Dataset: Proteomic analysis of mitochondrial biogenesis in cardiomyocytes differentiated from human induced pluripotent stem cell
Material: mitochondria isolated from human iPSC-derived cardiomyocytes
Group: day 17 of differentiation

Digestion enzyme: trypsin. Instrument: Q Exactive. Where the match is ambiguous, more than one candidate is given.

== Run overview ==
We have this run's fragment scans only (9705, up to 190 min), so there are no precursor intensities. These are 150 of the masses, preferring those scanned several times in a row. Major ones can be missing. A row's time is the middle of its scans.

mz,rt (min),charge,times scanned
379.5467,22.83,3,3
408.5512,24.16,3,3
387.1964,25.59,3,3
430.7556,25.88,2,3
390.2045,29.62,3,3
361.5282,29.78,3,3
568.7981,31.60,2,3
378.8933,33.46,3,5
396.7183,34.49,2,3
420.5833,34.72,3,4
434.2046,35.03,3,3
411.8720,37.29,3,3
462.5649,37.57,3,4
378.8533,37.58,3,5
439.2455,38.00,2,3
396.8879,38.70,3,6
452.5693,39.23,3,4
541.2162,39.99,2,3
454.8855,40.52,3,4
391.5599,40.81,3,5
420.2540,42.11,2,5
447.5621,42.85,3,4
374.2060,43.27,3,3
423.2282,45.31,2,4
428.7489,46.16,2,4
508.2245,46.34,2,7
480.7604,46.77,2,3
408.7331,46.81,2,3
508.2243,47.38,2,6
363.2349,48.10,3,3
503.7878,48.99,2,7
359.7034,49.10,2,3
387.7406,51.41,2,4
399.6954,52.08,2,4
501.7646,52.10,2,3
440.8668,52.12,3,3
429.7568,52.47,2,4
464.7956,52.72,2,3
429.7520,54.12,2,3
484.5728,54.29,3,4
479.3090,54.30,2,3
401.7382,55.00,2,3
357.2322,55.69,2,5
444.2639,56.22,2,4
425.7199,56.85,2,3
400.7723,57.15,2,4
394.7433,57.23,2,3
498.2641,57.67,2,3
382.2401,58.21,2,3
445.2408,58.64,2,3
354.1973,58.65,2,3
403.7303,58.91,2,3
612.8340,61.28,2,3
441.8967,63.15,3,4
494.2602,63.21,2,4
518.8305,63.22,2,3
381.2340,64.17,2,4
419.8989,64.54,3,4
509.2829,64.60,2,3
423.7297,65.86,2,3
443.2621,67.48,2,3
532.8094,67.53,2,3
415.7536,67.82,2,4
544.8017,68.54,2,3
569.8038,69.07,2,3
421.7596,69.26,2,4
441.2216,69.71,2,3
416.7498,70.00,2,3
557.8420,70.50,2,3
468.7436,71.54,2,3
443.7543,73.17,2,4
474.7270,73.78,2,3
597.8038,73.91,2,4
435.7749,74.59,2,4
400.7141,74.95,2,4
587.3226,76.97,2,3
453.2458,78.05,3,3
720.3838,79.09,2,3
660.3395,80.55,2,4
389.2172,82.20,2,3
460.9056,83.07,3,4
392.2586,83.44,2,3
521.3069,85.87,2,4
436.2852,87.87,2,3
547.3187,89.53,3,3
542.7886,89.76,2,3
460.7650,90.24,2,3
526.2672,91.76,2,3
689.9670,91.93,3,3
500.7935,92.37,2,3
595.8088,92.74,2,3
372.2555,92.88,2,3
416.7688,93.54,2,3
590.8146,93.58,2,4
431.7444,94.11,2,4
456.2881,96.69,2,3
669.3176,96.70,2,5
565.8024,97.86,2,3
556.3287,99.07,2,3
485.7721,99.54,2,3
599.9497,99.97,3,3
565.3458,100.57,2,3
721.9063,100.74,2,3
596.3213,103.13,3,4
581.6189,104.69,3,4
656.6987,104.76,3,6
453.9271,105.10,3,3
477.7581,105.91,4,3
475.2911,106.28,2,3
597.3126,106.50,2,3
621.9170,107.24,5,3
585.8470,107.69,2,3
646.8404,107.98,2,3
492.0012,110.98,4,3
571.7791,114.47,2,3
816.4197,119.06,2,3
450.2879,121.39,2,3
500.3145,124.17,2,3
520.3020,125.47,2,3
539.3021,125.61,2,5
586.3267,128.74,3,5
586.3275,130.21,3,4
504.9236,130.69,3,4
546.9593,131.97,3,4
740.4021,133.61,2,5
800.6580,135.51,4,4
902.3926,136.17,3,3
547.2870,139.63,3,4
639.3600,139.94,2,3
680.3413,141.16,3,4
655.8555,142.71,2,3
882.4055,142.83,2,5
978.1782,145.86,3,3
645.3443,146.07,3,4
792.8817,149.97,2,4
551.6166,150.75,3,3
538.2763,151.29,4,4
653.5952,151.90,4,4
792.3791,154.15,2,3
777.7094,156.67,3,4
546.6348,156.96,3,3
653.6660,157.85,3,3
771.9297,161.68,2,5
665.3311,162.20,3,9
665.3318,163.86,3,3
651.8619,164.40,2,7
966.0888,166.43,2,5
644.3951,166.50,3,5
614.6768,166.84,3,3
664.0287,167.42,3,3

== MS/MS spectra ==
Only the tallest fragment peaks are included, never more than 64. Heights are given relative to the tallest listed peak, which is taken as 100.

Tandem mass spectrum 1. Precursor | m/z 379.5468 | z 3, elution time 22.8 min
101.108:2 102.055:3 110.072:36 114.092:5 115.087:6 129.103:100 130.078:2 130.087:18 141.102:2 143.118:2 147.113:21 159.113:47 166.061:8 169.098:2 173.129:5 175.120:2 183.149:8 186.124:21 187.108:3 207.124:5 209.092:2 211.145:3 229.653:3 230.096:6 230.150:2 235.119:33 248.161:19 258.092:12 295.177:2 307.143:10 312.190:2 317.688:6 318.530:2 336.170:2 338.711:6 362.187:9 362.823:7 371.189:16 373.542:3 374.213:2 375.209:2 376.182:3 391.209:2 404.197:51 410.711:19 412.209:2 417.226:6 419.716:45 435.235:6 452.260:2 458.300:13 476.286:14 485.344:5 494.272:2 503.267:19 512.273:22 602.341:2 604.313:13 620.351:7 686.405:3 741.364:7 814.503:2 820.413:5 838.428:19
Peak labels: 147.11 (y1 +K) | 307.14 (y2 +C[+57.0215]) | 404.20 (y3 +P) | 503.27 (y4 +V) | 604.31 (y5 +T) | 371.19 (y6++ +H) | 838.43 (y7 +P) | 419.72 (y7++) | 512.27 (y9++ +GK) | 317.69 (b6++) | 129.10 (y1-H2O) | 130.09 (y1-NH3) | 362.19 (y6-H2O++) | 820.41 (y7-H2O) | 410.71 (y7-H2O++) | 141.10 (b3-H2O++) | 143.12 (a2) | 373.54 (precursor-H2O+++) | 186.12 (int(GK)) | 207.12 (int(PH-CO)) | 230.10 (int(PC[+57.0215]-CO)) | 235.12 (int(PH)) | 258.09 (int(PC[+57.0215])) | 435.24 (int(PHTV)) | 101.11 (Imm-K) | 110.07 (Imm-H)
Proposed peptides:
1) IGKPHTVPC[+57.0215]K (0.99)
Protein: Small ribosomal subunit protein uS5 (RPS2, P15880)

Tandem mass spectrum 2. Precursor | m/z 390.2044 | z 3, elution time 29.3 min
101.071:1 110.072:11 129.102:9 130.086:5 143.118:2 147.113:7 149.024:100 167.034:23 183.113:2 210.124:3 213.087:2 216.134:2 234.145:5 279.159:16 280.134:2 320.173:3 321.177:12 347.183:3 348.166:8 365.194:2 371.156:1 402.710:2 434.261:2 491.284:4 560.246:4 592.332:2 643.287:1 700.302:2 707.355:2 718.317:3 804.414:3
Peak labels: 147.11 (y1 +K) | 234.15 (y2 +S) | 321.18 (y3 +S) | 434.26 (y4 +I) | 491.28 (y5 +G) | 592.33 (y6 +T) | 707.36 (y7 +D) | 804.41 (y8 +P) | 402.71 (y8++) | 365.19 (b3 +QVH) | 129.10 (y1-H2O) | 130.09 (y1-NH3) | 216.13 (y2-H2O) | 210.12 (b2-H2O) | 347.18 (b3-H2O) | 348.17 (b3-NH3) | 560.25 (b5-NH3) | 280.13 (b5-H2O++) | 718.32 (b7-NH3) | 101.07 (a1) | 371.16 (int(PDTG)) | 110.07 (Imm-H)
Proposed peptides:
1) QVHPDTGISSK (0.99)
Protein: Histone H2B type 1-D (H2BC5, P58876) (or a close relative)

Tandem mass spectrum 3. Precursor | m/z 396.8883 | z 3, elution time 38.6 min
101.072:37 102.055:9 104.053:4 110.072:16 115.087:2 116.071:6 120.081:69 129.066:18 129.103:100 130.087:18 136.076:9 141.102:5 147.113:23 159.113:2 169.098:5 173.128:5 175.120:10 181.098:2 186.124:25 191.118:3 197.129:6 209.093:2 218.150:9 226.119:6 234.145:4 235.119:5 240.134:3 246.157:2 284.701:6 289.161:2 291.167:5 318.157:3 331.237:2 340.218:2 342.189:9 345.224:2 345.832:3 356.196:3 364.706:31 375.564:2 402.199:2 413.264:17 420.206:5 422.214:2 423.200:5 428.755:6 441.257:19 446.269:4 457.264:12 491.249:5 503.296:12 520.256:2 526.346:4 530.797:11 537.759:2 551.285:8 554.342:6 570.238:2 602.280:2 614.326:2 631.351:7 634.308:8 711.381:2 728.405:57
Peak labels: 175.12 (y1 +R) | 246.16 (y2 +A) | 345.22 (y3 +V) | 446.27 (y4 +T) | 503.30 (y5 +G) | 631.35 (y6 +Q) | 728.41 (y7 +P) | 364.71 (y7++) | 428.76 (y8++ +K) | 457.26 (y9++ +G) | 530.80 (y10++ +F) | 129.07 (b2 +GA) | 614.33 (y6-NH3) | 711.38 (y7-NH3) | 356.20 (y7-NH3++) | 101.07 (a2) | 186.12 (int(GK)) | 226.12 (int(PQ)) | 120.08 (Imm-F)
Proposed peptides:
1) GAFGKPQGTVAR (0.99)
Protein: Large ribosomal subunit protein uL16 (RPL10, P27635) (or a close relative)

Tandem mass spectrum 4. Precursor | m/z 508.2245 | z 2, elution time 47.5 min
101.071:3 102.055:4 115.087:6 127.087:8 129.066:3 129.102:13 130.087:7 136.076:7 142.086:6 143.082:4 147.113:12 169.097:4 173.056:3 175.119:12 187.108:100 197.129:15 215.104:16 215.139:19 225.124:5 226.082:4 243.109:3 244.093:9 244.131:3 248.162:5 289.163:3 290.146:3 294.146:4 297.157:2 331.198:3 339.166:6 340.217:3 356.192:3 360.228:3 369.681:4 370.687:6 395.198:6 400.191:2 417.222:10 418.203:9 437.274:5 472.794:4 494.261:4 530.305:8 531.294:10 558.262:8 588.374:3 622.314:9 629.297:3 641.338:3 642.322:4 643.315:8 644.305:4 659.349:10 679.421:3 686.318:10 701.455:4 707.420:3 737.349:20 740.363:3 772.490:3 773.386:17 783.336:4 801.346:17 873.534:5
Peak labels: 147.11 (y1 +K) | 248.16 (y2 +T) | 395.20 (y3 +M[+15.9949]) | 558.26 (y4 +Y) | 629.30 (y5 +A) | 686.32 (y6 +G) | 801.35 (y7 +D) | 215.10 (b2 +DV) | 129.10 (y1-H2O) | 130.09 (y1-NH3) | 331.20 (y3-CH4SO) | 494.26 (y4-CH4SO) | 737.35 (y7-CH4SO) | 783.34 (y7-H2O) | 187.11 (a2) | 244.09 (int(DGA)) | 136.08 (Imm-Y)
Proposed peptides:
1) DVDGAYM[+15.9949]TK (0.99)
Protein: Keratin, type II cytoskeletal 1 (KRT1, P04264) (or a close relative), a common contaminant

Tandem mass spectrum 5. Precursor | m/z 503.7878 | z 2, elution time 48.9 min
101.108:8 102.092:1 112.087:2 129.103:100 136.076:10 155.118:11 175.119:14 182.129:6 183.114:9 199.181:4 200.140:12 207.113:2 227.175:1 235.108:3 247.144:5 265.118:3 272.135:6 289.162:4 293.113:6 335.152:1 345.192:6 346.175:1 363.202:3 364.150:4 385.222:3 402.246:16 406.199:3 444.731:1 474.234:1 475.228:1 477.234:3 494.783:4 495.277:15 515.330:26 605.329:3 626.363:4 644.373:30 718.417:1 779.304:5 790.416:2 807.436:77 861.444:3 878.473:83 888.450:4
Peak labels: 175.12 (y1 +R) | 289.16 (y2 +N) | 402.25 (y3 +I) | 644.37 (y5 +IE) | 807.44 (y6 +Y) | 878.47 (y7 +A) | 200.14 (b2 +KA) | 363.20 (b3 +Y) | 605.33 (b5 +IE) | 718.42 (b6 +I) | 272.14 (y2-NH3) | 385.22 (y3-NH3) | 626.36 (y5-H2O) | 790.42 (y6-NH3) | 861.44 (y7-NH3) | 182.13 (b2-H2O) | 183.11 (b2-NH3) | 345.19 (b3-H2O) | 346.18 (b3-NH3) | 101.11 (a1) | 494.78 (precursor-H2O++) | 495.28 (precursor-NH3++) | 207.11 (int(AY-CO)) | 235.11 (int(AY)) | 406.20 (int(YIE)) | 477.23 (int(AYIE)) | 112.09 (Imm-R-NH3) | 136.08 (Imm-Y)
Proposed peptides:
1) KAYIEINR (0.80)
2) KAYEIINR (0.20)
The peaks leave doubt about the order of one residue pair.
Protein: Zinc finger protein 638 (ZNF638, Q14966), if the peptide is right

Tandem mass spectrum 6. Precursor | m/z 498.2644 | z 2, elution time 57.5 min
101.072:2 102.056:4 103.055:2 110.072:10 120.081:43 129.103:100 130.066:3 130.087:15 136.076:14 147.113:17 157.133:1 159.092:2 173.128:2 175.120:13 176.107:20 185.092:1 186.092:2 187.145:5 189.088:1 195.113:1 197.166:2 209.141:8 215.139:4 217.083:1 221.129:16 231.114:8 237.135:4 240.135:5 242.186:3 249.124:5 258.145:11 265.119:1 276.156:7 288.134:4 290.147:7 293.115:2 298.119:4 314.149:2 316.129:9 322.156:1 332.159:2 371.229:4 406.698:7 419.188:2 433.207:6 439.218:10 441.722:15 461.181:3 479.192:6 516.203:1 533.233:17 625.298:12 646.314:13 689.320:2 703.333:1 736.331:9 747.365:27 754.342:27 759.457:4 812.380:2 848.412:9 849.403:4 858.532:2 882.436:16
Peak labels: 147.11 (y1 +K) | 276.16 (y2 +E) | 439.22 (y3 +Y) | 625.30 (y4 +W) | 754.34 (y5 +E) | 882.44 (y6 +K) | 441.72 (y6++) | 242.19 (b2 +IK) | 371.23 (b3 +E) | 129.10 (y1-H2O) | 130.09 (y1-NH3) | 258.15 (y2-H2O) | 736.33 (y5-H2O) | 433.21 (y6-NH3++) | 461.18 (int(EWY-H2O)) | 479.19 (int(EWY)) | 102.06 (Imm-E) | 136.08 (Imm-Y) | 159.09 (Imm-W)
Proposed peptides:
1) IKEWYEK (0.99)
Protein: Keratin, type I cytoskeletal 10 (KRT10, P13645) (or a close relative), a common contaminant

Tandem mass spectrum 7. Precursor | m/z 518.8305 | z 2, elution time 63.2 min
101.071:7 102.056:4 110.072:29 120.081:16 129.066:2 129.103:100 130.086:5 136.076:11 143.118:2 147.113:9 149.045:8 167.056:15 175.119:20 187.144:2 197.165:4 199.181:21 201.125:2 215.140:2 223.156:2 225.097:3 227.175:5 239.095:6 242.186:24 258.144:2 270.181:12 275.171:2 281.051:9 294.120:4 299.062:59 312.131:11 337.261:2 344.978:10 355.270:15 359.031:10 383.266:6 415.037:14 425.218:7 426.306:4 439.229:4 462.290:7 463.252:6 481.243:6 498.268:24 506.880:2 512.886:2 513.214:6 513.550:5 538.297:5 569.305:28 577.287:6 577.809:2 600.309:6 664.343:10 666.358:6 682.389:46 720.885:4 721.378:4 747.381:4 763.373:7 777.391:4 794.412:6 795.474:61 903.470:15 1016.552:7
Peak labels: 175.12 (y1 +R) | 498.27 (y4 +PPE) | 569.31 (y5 +A) | 682.39 (y6 +I) | 795.47 (y7 +I) | 462.29 (y8++ +K) | 242.19 (b2 +IK) | 355.27 (b3 +I) | 481.24 (y4-NH3) | 337.26 (b3-H2O) | 426.31 (int(KIIA)) | 102.06 (Imm-E)
Proposed peptides:
1) IKIIAPPER (0.99)
Protein: Actin, cytoplasmic 2 (ACTG1, P63261) (or a close relative)

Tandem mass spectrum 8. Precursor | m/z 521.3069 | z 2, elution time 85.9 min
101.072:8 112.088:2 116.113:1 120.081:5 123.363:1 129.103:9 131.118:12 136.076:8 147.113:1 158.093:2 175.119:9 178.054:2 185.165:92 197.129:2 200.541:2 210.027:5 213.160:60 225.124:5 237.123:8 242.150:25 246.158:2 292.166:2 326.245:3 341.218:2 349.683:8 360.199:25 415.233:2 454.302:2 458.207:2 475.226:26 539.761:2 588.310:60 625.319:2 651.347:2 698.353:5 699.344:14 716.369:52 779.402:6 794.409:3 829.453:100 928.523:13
Peak labels: 175.12 (y1 +R) | 246.16 (y2 +A) | 360.20 (y3 +N) | 475.23 (y4 +D) | 588.31 (y5 +I) | 716.37 (y6 +Q) | 829.45 (y7 +L) | 415.23 (y7++) | 928.52 (y8 +V) | 213.16 (b2 +IV) | 326.25 (b3 +L) | 454.30 (b4 +Q) | 158.09 (y1-NH3) | 698.35 (y6-H2O) | 699.34 (y6-NH3) | 349.68 (y6-H2O++) | 185.17 (a2) | 242.15 (int(LQ)) | 341.22 (int(VLQ)) | 101.07 (Imm-Q) | 112.09 (Imm-R-NH3)
Proposed peptides:
1) IVLQIDNAR (0.99)
Protein: Keratin, type I cytoskeletal 19 (KRT19, P08727) (or a close relative)

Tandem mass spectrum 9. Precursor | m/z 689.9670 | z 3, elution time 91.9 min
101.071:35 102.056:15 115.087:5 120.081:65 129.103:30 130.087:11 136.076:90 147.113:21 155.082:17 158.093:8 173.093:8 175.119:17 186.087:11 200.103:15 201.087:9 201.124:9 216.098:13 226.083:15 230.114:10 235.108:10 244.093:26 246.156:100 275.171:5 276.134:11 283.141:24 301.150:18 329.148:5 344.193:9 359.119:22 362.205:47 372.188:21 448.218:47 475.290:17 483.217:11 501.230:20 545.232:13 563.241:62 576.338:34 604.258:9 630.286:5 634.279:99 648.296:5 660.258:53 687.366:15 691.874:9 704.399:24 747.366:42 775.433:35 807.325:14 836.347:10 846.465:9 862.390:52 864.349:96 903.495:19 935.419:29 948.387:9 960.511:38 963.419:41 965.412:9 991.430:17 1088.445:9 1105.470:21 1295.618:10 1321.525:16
Peak labels: 175.12 (y1 +R) | 246.16 (y2 +A) | 448.22 (y4 +SD) | 563.24 (y5 +D) | 634.28 (y6 +A) | 747.37 (y7 +L) | 862.39 (y8 +D) | 991.43 (y9 +E) | 1105.47 (y10 +N) | 545.23 (b5) | 660.26 (b6 +D) | 807.33 (b7 +F) | 864.35 (b8 +G) | 963.42 (b9 +V) | 1321.53 (b12 +NED) | 158.09 (y1-NH3) | 216.10 (y4-NH3++) | 1088.45 (y10-NH3) | 935.42 (a9) | 226.08 (int(NE-H2O)) | 244.09 (int(NE)) | 359.12 (int(NED)) | 102.06 (Imm-E) | 120.08 (Imm-F)
Proposed peptides:
1) GDRSEDFGVNEDLADSDAR (0.99)
Protein: Annexin A1 (ANXA1, P04083)

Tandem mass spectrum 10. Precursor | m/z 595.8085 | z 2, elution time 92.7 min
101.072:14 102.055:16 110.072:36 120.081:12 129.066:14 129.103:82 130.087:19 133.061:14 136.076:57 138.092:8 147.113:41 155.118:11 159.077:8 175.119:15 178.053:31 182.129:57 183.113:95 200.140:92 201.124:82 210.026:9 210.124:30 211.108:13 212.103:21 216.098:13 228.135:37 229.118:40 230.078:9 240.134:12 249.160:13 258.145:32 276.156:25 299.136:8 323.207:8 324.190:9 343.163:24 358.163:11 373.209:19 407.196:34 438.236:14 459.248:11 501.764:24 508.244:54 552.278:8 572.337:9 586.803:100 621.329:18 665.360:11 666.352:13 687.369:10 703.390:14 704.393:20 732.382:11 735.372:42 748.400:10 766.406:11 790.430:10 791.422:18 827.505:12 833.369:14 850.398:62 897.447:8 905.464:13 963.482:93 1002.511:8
Peak labels: 147.11 (y1 +K) | 276.16 (y2 +E) | 407.20 (y3 +M) | 508.24 (y4 +T) | 621.33 (y5 +L) | 735.37 (y6 +N) | 850.40 (y7 +D) | 963.48 (y8 +L) | 228.14 (b2 +QV) | 129.10 (y1-H2O) | 130.09 (y1-NH3) | 258.15 (y2-H2O) | 833.37 (y7-NH3) | 210.12 (b2-H2O) | 211.11 (b2-NH3) | 323.21 (b3-H2O) | 324.19 (b3-NH3) | 438.24 (b4-H2O) | 552.28 (b5-H2O) | 665.36 (b6-H2O) | 666.35 (b6-NH3) | 766.41 (b7-H2O) | 897.45 (b8-H2O) | 101.07 (a1) | 200.14 (a2) | 586.80 (precursor-H2O++) | 201.12 (int(LD-CO)) | 229.12 (int(LD)) | 230.08 (int(DN)) | 343.16 (int(LDN)) | 102.06 (Imm-E)
Proposed peptides:
1) QVLDNLTMEK (0.99)
Protein: Keratin, type I cytoskeletal 9 (KRT9, P35527) (or a close relative), a common contaminant

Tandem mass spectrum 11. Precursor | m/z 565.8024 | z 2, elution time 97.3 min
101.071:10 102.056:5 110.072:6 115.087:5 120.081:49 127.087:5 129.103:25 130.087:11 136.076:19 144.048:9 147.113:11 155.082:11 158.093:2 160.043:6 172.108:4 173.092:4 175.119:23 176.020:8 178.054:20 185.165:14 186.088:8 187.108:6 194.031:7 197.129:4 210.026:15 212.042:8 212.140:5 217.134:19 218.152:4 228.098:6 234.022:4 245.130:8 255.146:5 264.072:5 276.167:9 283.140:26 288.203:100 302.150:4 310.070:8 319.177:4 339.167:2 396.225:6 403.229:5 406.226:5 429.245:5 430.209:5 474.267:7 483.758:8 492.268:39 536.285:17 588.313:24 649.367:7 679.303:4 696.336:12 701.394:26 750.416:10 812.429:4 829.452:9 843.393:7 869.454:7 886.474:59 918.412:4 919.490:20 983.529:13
Peak labels: 175.12 (y1 +R) | 288.20 (y2 +L) | 403.23 (y3 +D) | 474.27 (y4 +A) | 588.31 (y5 +N) | 701.39 (y6 +L) | 829.45 (y7 +Q) | 886.47 (y8 +G) | 983.53 (y9 +P) | 492.27 (y9++) | 245.13 (b2 +FP) | 302.15 (b3 +G) | 430.21 (b4 +Q) | 843.39 (b8) | 158.09 (y1-NH3) | 812.43 (y7-NH3) | 406.23 (y7-H2O++) | 869.45 (y8-NH3) | 483.76 (y9-NH3++) | 217.13 (a2) | 127.09 (int(PG-CO)) | 155.08 (int(PG)) | 186.09 (int(GQ)) | 283.14 (int(PGQ)) | 396.23 (int(PGQL)) | 101.07 (Imm-Q) | 120.08 (Imm-F)
Proposed peptides:
1) FPGQLNADLR (0.99)
Protein: Tubulin beta chain (TUBB, P07437) (or a close relative)

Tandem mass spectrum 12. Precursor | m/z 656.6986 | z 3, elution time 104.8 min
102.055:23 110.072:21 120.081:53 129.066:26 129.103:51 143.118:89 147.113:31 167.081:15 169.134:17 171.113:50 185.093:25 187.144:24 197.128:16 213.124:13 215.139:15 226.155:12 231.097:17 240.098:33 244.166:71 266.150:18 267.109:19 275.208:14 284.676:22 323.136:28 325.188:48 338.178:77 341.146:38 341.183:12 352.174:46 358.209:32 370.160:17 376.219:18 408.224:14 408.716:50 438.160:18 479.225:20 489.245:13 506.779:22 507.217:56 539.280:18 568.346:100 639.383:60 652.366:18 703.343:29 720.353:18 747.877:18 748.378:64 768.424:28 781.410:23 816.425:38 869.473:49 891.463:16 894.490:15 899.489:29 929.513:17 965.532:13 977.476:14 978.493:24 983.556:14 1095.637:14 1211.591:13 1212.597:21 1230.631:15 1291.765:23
Peak labels: 147.11 (y1 +K) | 244.17 (y2 +P) | 358.21 (y3 +N) | 568.35 (y5 +PL) | 284.68 (y5++) | 639.38 (y6 +A) | 768.42 (y7 +E) | 869.47 (y8 +T) | 1095.64 (y10 +LL) | 899.49 (y16++) | 171.11 (b2 +VA) | 129.10 (y1-H2O) | 226.16 (y2-H2O) | 341.18 (y3-NH3) | 965.53 (y9-NH3) | 143.12 (a2) | 325.19 (int(PLN)) | 703.34 (int(PEEHPI)) | 102.06 (Imm-E) | 110.07 (Imm-H)
Proposed peptides:
1) VAPEEHPILLTEAPLNPK (0.99)
Protein: POTE ankyrin domain family member E (POTEE, Q6S8J3) (or a close relative)

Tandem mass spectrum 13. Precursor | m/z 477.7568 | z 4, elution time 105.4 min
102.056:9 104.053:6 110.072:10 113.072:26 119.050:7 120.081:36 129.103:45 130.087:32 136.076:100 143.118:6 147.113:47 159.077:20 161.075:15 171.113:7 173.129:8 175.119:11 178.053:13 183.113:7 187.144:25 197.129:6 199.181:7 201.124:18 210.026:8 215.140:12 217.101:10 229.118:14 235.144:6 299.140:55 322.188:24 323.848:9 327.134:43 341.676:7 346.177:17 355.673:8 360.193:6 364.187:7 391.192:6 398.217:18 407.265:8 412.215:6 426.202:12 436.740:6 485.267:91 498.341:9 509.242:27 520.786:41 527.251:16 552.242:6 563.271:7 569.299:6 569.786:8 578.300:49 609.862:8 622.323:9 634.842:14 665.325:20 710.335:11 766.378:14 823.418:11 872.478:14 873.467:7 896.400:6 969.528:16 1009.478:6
Peak labels: 147.11 (y1 +K) | 407.27 (y3 +FI) | 872.48 (y7) | 436.74 (y7++) | 969.53 (y8 +P) | 485.27 (y8++) | 323.85 (y8+++) | 520.79 (y9++ +A) | 578.30 (y10++ +D) | 634.84 (y11++ +I) | 327.13 (b2 +YY) | 426.20 (b3 +V) | 527.25 (b4 +T) | 129.10 (y1-H2O) | 130.09 (y1-NH3) | 569.30 (y10-H2O++) | 569.79 (y10-NH3++) | 509.24 (b4-H2O) | 622.32 (b5-H2O) | 299.14 (a2) | 173.13 (int(VT-CO)) | 183.11 (int(VT-H2O)) | 187.14 (int(TI-CO)) | 197.13 (int(TI-H2O)) | 201.12 (int(VT)) | 215.14 (int(TI)) | 229.12 (int(ID)) | 346.18 (int(YVT-H2O)) | 364.19 (int(YVT)) | 563.27 (int(PGHRD)) | 710.34 (int(PGHRDF)) | 110.07 (Imm-H) | 120.08 (Imm-F) | 136.08 (Imm-Y)
Proposed peptides:
1) YYVTIIDAPGHRDFIK (0.99)
Protein: Elongation factor 1-alpha 1 (EEF1A1, P68104) (or a close relative)

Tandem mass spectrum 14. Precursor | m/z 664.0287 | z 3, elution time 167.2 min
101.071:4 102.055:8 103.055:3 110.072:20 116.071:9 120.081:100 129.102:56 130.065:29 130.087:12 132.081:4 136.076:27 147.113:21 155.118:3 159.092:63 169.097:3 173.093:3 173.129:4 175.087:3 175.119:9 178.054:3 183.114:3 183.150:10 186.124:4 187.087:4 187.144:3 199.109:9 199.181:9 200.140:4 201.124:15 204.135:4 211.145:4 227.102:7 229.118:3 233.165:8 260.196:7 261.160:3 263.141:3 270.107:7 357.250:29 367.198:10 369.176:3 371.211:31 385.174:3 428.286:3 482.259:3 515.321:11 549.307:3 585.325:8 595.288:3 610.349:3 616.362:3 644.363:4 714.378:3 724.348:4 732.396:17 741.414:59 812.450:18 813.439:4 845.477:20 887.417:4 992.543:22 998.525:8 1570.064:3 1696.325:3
Peak labels: 147.11 (y1 +K) | 260.20 (y2 +L) | 357.25 (y3 +P) | 428.29 (y4 +A) | 515.32 (y5 +S) | 644.36 (y6 +E) | 741.41 (y7 +P) | 371.21 (y7++) | 812.45 (y8 +A) | 998.53 (y9 +W) | 187.09 (b3++ +KED) | 585.33 (b5 +LV) | 732.40 (b6 +F) | 845.48 (b7 +I) | 992.54 (b8 +F) | 129.10 (y1-H2O) | 130.09 (y1-NH3) | 714.38 (b6-H2O) | 169.10 (int(AP)) | 183.15 (int(PL-CO)) | 199.11 (int(PE-CO)) | 201.12 (int(DL-CO)) | 211.15 (int(PL)) | 227.10 (int(PE)) | 229.12 (int(DL)) | 233.17 (int(FI-CO)) | 261.16 (int(FI)) | 385.17 (int(APES)) | 102.06 (Imm-E) | 120.08 (Imm-F) | 159.09 (Imm-W)
Proposed peptides:
1) KEDLVFIFWAPESAPLK (0.99)
Protein: Cofilin-1 (CFL1, P23528) (or a close relative)

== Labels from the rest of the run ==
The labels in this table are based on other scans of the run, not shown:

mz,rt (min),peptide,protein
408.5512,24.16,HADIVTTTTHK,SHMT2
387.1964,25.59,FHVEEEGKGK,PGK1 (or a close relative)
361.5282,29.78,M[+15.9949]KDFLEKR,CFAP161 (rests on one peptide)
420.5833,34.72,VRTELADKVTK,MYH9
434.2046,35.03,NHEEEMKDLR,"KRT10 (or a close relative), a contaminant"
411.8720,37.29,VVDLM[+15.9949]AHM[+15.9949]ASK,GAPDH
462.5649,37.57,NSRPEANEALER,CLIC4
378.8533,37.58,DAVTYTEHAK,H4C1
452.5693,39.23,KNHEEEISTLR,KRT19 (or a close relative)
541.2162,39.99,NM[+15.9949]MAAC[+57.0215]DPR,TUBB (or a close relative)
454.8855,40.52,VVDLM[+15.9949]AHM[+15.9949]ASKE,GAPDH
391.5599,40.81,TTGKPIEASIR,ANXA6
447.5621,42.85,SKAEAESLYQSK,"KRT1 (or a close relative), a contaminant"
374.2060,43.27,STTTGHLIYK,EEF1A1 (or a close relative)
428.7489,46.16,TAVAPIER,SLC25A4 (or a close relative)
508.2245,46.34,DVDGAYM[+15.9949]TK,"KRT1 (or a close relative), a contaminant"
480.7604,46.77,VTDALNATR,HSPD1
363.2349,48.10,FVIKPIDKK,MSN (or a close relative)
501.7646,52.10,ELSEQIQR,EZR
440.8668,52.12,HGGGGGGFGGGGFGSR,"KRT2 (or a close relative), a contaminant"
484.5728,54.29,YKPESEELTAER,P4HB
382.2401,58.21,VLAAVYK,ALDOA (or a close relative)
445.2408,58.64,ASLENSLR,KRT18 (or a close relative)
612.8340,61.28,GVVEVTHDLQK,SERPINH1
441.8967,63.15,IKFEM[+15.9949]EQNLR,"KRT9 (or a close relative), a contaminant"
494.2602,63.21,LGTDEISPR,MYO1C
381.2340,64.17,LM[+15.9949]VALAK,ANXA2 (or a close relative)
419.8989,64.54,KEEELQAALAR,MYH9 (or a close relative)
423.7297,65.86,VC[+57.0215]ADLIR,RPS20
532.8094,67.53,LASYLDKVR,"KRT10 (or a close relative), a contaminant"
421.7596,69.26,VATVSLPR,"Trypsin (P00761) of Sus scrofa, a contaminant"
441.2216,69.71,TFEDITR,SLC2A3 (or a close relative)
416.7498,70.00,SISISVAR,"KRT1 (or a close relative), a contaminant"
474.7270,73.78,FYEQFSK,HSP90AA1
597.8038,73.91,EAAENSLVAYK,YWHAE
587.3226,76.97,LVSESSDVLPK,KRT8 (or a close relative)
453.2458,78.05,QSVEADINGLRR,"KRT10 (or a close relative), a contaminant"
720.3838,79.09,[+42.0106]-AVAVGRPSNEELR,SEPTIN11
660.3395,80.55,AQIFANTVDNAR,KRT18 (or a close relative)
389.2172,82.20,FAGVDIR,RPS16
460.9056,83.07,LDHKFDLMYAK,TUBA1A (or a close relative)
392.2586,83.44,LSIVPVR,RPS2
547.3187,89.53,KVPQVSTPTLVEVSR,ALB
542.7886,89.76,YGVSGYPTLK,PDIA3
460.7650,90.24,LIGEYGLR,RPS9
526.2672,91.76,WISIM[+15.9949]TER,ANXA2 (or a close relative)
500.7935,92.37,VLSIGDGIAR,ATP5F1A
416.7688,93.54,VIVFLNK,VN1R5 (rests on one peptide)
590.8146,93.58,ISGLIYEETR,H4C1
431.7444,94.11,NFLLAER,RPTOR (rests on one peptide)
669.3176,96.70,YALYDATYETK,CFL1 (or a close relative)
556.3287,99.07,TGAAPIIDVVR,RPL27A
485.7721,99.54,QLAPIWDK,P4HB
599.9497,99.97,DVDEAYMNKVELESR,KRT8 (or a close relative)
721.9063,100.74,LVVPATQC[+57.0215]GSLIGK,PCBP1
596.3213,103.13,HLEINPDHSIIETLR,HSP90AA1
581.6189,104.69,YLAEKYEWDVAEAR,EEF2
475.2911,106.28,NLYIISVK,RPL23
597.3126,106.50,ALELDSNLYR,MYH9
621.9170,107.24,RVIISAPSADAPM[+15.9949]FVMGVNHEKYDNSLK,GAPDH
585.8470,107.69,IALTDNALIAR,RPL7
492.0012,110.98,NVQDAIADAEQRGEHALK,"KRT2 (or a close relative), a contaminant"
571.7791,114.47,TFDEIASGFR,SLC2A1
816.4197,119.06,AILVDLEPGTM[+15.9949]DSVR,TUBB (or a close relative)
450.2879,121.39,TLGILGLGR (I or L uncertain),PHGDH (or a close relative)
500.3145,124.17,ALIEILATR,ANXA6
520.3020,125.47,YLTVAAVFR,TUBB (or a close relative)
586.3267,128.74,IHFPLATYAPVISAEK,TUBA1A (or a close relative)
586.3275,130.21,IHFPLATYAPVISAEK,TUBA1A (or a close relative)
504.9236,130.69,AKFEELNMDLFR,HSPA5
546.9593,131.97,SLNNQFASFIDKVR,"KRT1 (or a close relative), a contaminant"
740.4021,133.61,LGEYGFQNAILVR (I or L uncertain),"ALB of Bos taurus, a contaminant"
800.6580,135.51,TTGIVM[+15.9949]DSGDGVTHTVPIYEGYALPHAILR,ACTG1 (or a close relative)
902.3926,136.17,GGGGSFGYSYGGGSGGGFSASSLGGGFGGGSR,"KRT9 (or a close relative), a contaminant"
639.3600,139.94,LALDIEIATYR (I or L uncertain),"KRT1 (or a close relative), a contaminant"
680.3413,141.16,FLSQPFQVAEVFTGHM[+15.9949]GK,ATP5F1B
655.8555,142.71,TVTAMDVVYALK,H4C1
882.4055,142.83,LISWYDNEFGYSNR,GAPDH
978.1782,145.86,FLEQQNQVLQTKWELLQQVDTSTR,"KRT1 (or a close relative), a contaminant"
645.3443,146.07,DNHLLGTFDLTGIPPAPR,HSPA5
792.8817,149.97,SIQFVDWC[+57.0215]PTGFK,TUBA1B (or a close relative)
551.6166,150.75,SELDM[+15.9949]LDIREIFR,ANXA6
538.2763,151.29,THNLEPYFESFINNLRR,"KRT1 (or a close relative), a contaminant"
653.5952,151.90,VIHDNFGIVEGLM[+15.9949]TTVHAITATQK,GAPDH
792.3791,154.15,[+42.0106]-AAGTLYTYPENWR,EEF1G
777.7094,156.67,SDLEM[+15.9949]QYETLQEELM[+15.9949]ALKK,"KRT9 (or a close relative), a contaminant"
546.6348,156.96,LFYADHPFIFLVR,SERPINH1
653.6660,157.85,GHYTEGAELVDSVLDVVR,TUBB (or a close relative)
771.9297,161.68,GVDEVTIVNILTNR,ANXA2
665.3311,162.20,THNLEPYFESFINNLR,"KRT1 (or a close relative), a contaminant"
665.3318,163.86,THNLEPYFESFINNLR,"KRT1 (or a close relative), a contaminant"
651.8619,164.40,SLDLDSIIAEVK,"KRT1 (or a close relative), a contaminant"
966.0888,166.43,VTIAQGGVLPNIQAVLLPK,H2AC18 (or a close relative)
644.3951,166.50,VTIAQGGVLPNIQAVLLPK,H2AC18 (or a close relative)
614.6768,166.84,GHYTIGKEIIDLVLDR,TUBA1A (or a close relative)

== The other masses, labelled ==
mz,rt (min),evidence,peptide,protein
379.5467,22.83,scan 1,IGKPHTVPC[+57.0215]K,RPS2
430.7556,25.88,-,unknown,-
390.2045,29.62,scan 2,QVHPDTGISSK,H2BC5 (or a close relative)
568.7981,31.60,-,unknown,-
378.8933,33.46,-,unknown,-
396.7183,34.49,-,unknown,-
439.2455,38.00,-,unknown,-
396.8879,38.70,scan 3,GAFGKPQGTVAR,RPL10 (or a close relative)
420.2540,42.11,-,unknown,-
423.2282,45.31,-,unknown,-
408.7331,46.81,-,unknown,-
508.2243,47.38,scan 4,DVDGAYM[+15.9949]TK,"KRT1 (or a close relative), a contaminant"
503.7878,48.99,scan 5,KAYIEINR (uncertain),"ZNF638, if the peptide is right"
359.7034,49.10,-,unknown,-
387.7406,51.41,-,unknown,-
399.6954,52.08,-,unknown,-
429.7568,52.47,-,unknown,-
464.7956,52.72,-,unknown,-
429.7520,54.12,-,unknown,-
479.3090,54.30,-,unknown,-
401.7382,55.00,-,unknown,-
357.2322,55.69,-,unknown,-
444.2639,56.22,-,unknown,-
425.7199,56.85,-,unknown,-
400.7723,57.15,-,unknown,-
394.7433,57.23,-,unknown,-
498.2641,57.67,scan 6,IKEWYEK,"KRT10 (or a close relative), a contaminant"
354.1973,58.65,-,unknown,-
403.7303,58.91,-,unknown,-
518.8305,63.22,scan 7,IKIIAPPER,ACTG1 (or a close relative)
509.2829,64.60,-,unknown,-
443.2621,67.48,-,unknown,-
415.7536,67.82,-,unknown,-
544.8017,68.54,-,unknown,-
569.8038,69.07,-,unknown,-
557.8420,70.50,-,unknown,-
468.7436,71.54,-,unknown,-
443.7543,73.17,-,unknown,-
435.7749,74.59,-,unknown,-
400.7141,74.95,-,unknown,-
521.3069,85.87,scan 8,IVLQIDNAR,KRT19 (or a close relative)
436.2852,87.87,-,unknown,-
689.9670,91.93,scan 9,GDRSEDFGVNEDLADSDAR,ANXA1
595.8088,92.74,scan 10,QVLDNLTMEK,"KRT9 (or a close relative), a contaminant"
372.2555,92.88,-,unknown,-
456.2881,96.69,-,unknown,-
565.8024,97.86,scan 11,FPGQLNADLR,TUBB (or a close relative)
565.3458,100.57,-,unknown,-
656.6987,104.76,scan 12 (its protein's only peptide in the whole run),VAPEEHPILLTEAPLNPK,POTEE (or a close relative) (rests on one peptide)
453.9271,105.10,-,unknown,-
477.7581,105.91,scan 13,YYVTIIDAPGHRDFIK,EEF1A1 (or a close relative)
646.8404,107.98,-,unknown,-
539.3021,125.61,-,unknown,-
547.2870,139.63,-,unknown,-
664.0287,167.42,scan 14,KEDLVFIFWAPESAPLK,CFL1 (or a close relative)

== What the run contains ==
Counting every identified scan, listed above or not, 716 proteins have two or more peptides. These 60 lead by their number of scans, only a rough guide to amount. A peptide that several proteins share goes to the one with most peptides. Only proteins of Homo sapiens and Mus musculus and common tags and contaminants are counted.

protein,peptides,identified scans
"Myosin-9 (MYH9, P35579)",110,191
"Keratin, type II cytoskeletal 1 (KRT1, P04264), a common contaminant",47,157
"Actin, cytoplasmic 2 (ACTG1, P63261) (or a close relative)",29,121
"Tubulin beta chain (TUBB, P07437)",30,118
"Keratin, type I cytoskeletal 10 (KRT10, P13645), a common contaminant",40,109
"Keratin, type I cytoskeletal 9 (KRT9, P35527), a common contaminant",36,96
"Glyceraldehyde-3-phosphate dehydrogenase (GAPDH, P04406)",23,82
"Neuroblast differentiation-associated protein AHNAK (AHNAK, Q09666)",69,80
"Annexin A2 (ANXA2, P07355)",33,77
"Keratin, type II cytoskeletal 2 epidermal (KRT2, P35908), a common contaminant",42,75
"Tubulin alpha-1A chain (TUBA1A, Q71U36) (or a close relative)",22,71
"Myosin-10 (MYH10, P35580)",54,69
"Endoplasmic reticulum chaperone BiP (HSPA5, P11021)",33,67
"Filamin-C (FLNC, Q14315)",50,61
"Keratin, type II cytoskeletal 8 (KRT8, P05787)",30,61
"Cytoplasmic dynein 1 heavy chain 1 (DYNC1H1, Q14204)",55,59
"Annexin A6 (ANXA6, P08133)",41,59
"Endoplasmin (HSP90B1, P14625)",35,59
"Pyruvate kinase PKM (PKM, P14618)",32,56
"Elongation factor 1-alpha 1 (EEF1A1, P68104) (or a close relative)",20,52
"Clathrin heavy chain 1 (CLTC, Q00610)",37,47
"Histone H4 (H4C1, P62805)",13,44
"Filamin-A (FLNA, P21333)",37,40
"Keratin, type I cytoskeletal 18 (KRT18, P05783)",26,40
"ATP synthase F(1) complex subunit alpha, mitochondrial (ATP5F1A, P25705)",22,38
"Fructose-bisphosphate aldolase A (ALDOA, P04075)",20,38
"Keratin, type I cytoskeletal 14 (KRT14, P02533), a common contaminant",25,37
"Keratin, type I cytoskeletal 19 (KRT19, P08727)",21,37
"Protein disulfide-isomerase (P4HB, P07237)",25,36
"Serpin H1 (SERPINH1, P50454)",17,36
"Myosin-7 (MYH7, P12883)",31,35
"Elongation factor 2 (EEF2, P13639)",27,34
"ATP synthase F(1) complex subunit beta, mitochondrial (ATP5F1B, P06576)",19,34
"Filamin-B (FLNB, O75369)",31,33
"Alpha-actinin-1 (ACTN1, P12814)",25,33
"Annexin A1 (ANXA1, P04083)",23,33
"Heat shock protein HSP 90-beta (HSP90AB1, P08238)",23,32
"Fibronectin (FN1, P02751)",28,30
"Glycogen phosphorylase, brain form (PYGB, P11216)",24,29
"Protein disulfide-isomerase A3 (PDIA3, P30101)",20,29
"60 kDa heat shock protein, mitochondrial (HSPD1, P10809)",18,29
"Keratin, type II cytoskeletal 5 (KRT5, P13647), a common contaminant",23,28
"Desmoplakin (DSP, P15924)",27,27
"Heat shock cognate 71 kDa protein (HSPA8, P11142)",18,27
"Ezrin (EZR, P15311)",16,27
"Alpha-enolase (ENO1, P06733)",19,25
"Myoferlin (MYOF, Q9NZM1)",23,24
"Amino acid transporter heavy chain SLC3A2 (SLC3A2, P08195)",16,24
"ATP-dependent 6-phosphofructokinase, platelet type (PFKP, Q01813)",20,23
"Small ribosomal subunit protein uS3 (RPS3, P23396)",18,23
"Solute carrier family 2, facilitated glucose transporter member 3 (SLC2A3, P11169)",12,23
"Histone H2A type 2-A (H2AC18, Q6FI13) (or a close relative)",6,23
"Cytoskeleton-associated protein 4 (CKAP4, Q07065)",19,22
"Insulin-like growth factor 2 mRNA-binding protein 1 (IGF2BP1, Q9NZI8)",16,22
"Moesin (MSN, P26038)",15,22
"Small ribosomal subunit protein eS1 (RPS3A, P61247)",15,22
"Neutral alpha-glucosidase AB (GANAB, Q14697)",18,21
"D-3-phosphoglycerate dehydrogenase (PHGDH, O43175)",15,21
"Calreticulin (CALR, P27797)",13,21
"Ubiquitin-like modifier-activating enzyme 1 (UBA1, P22314)",16,20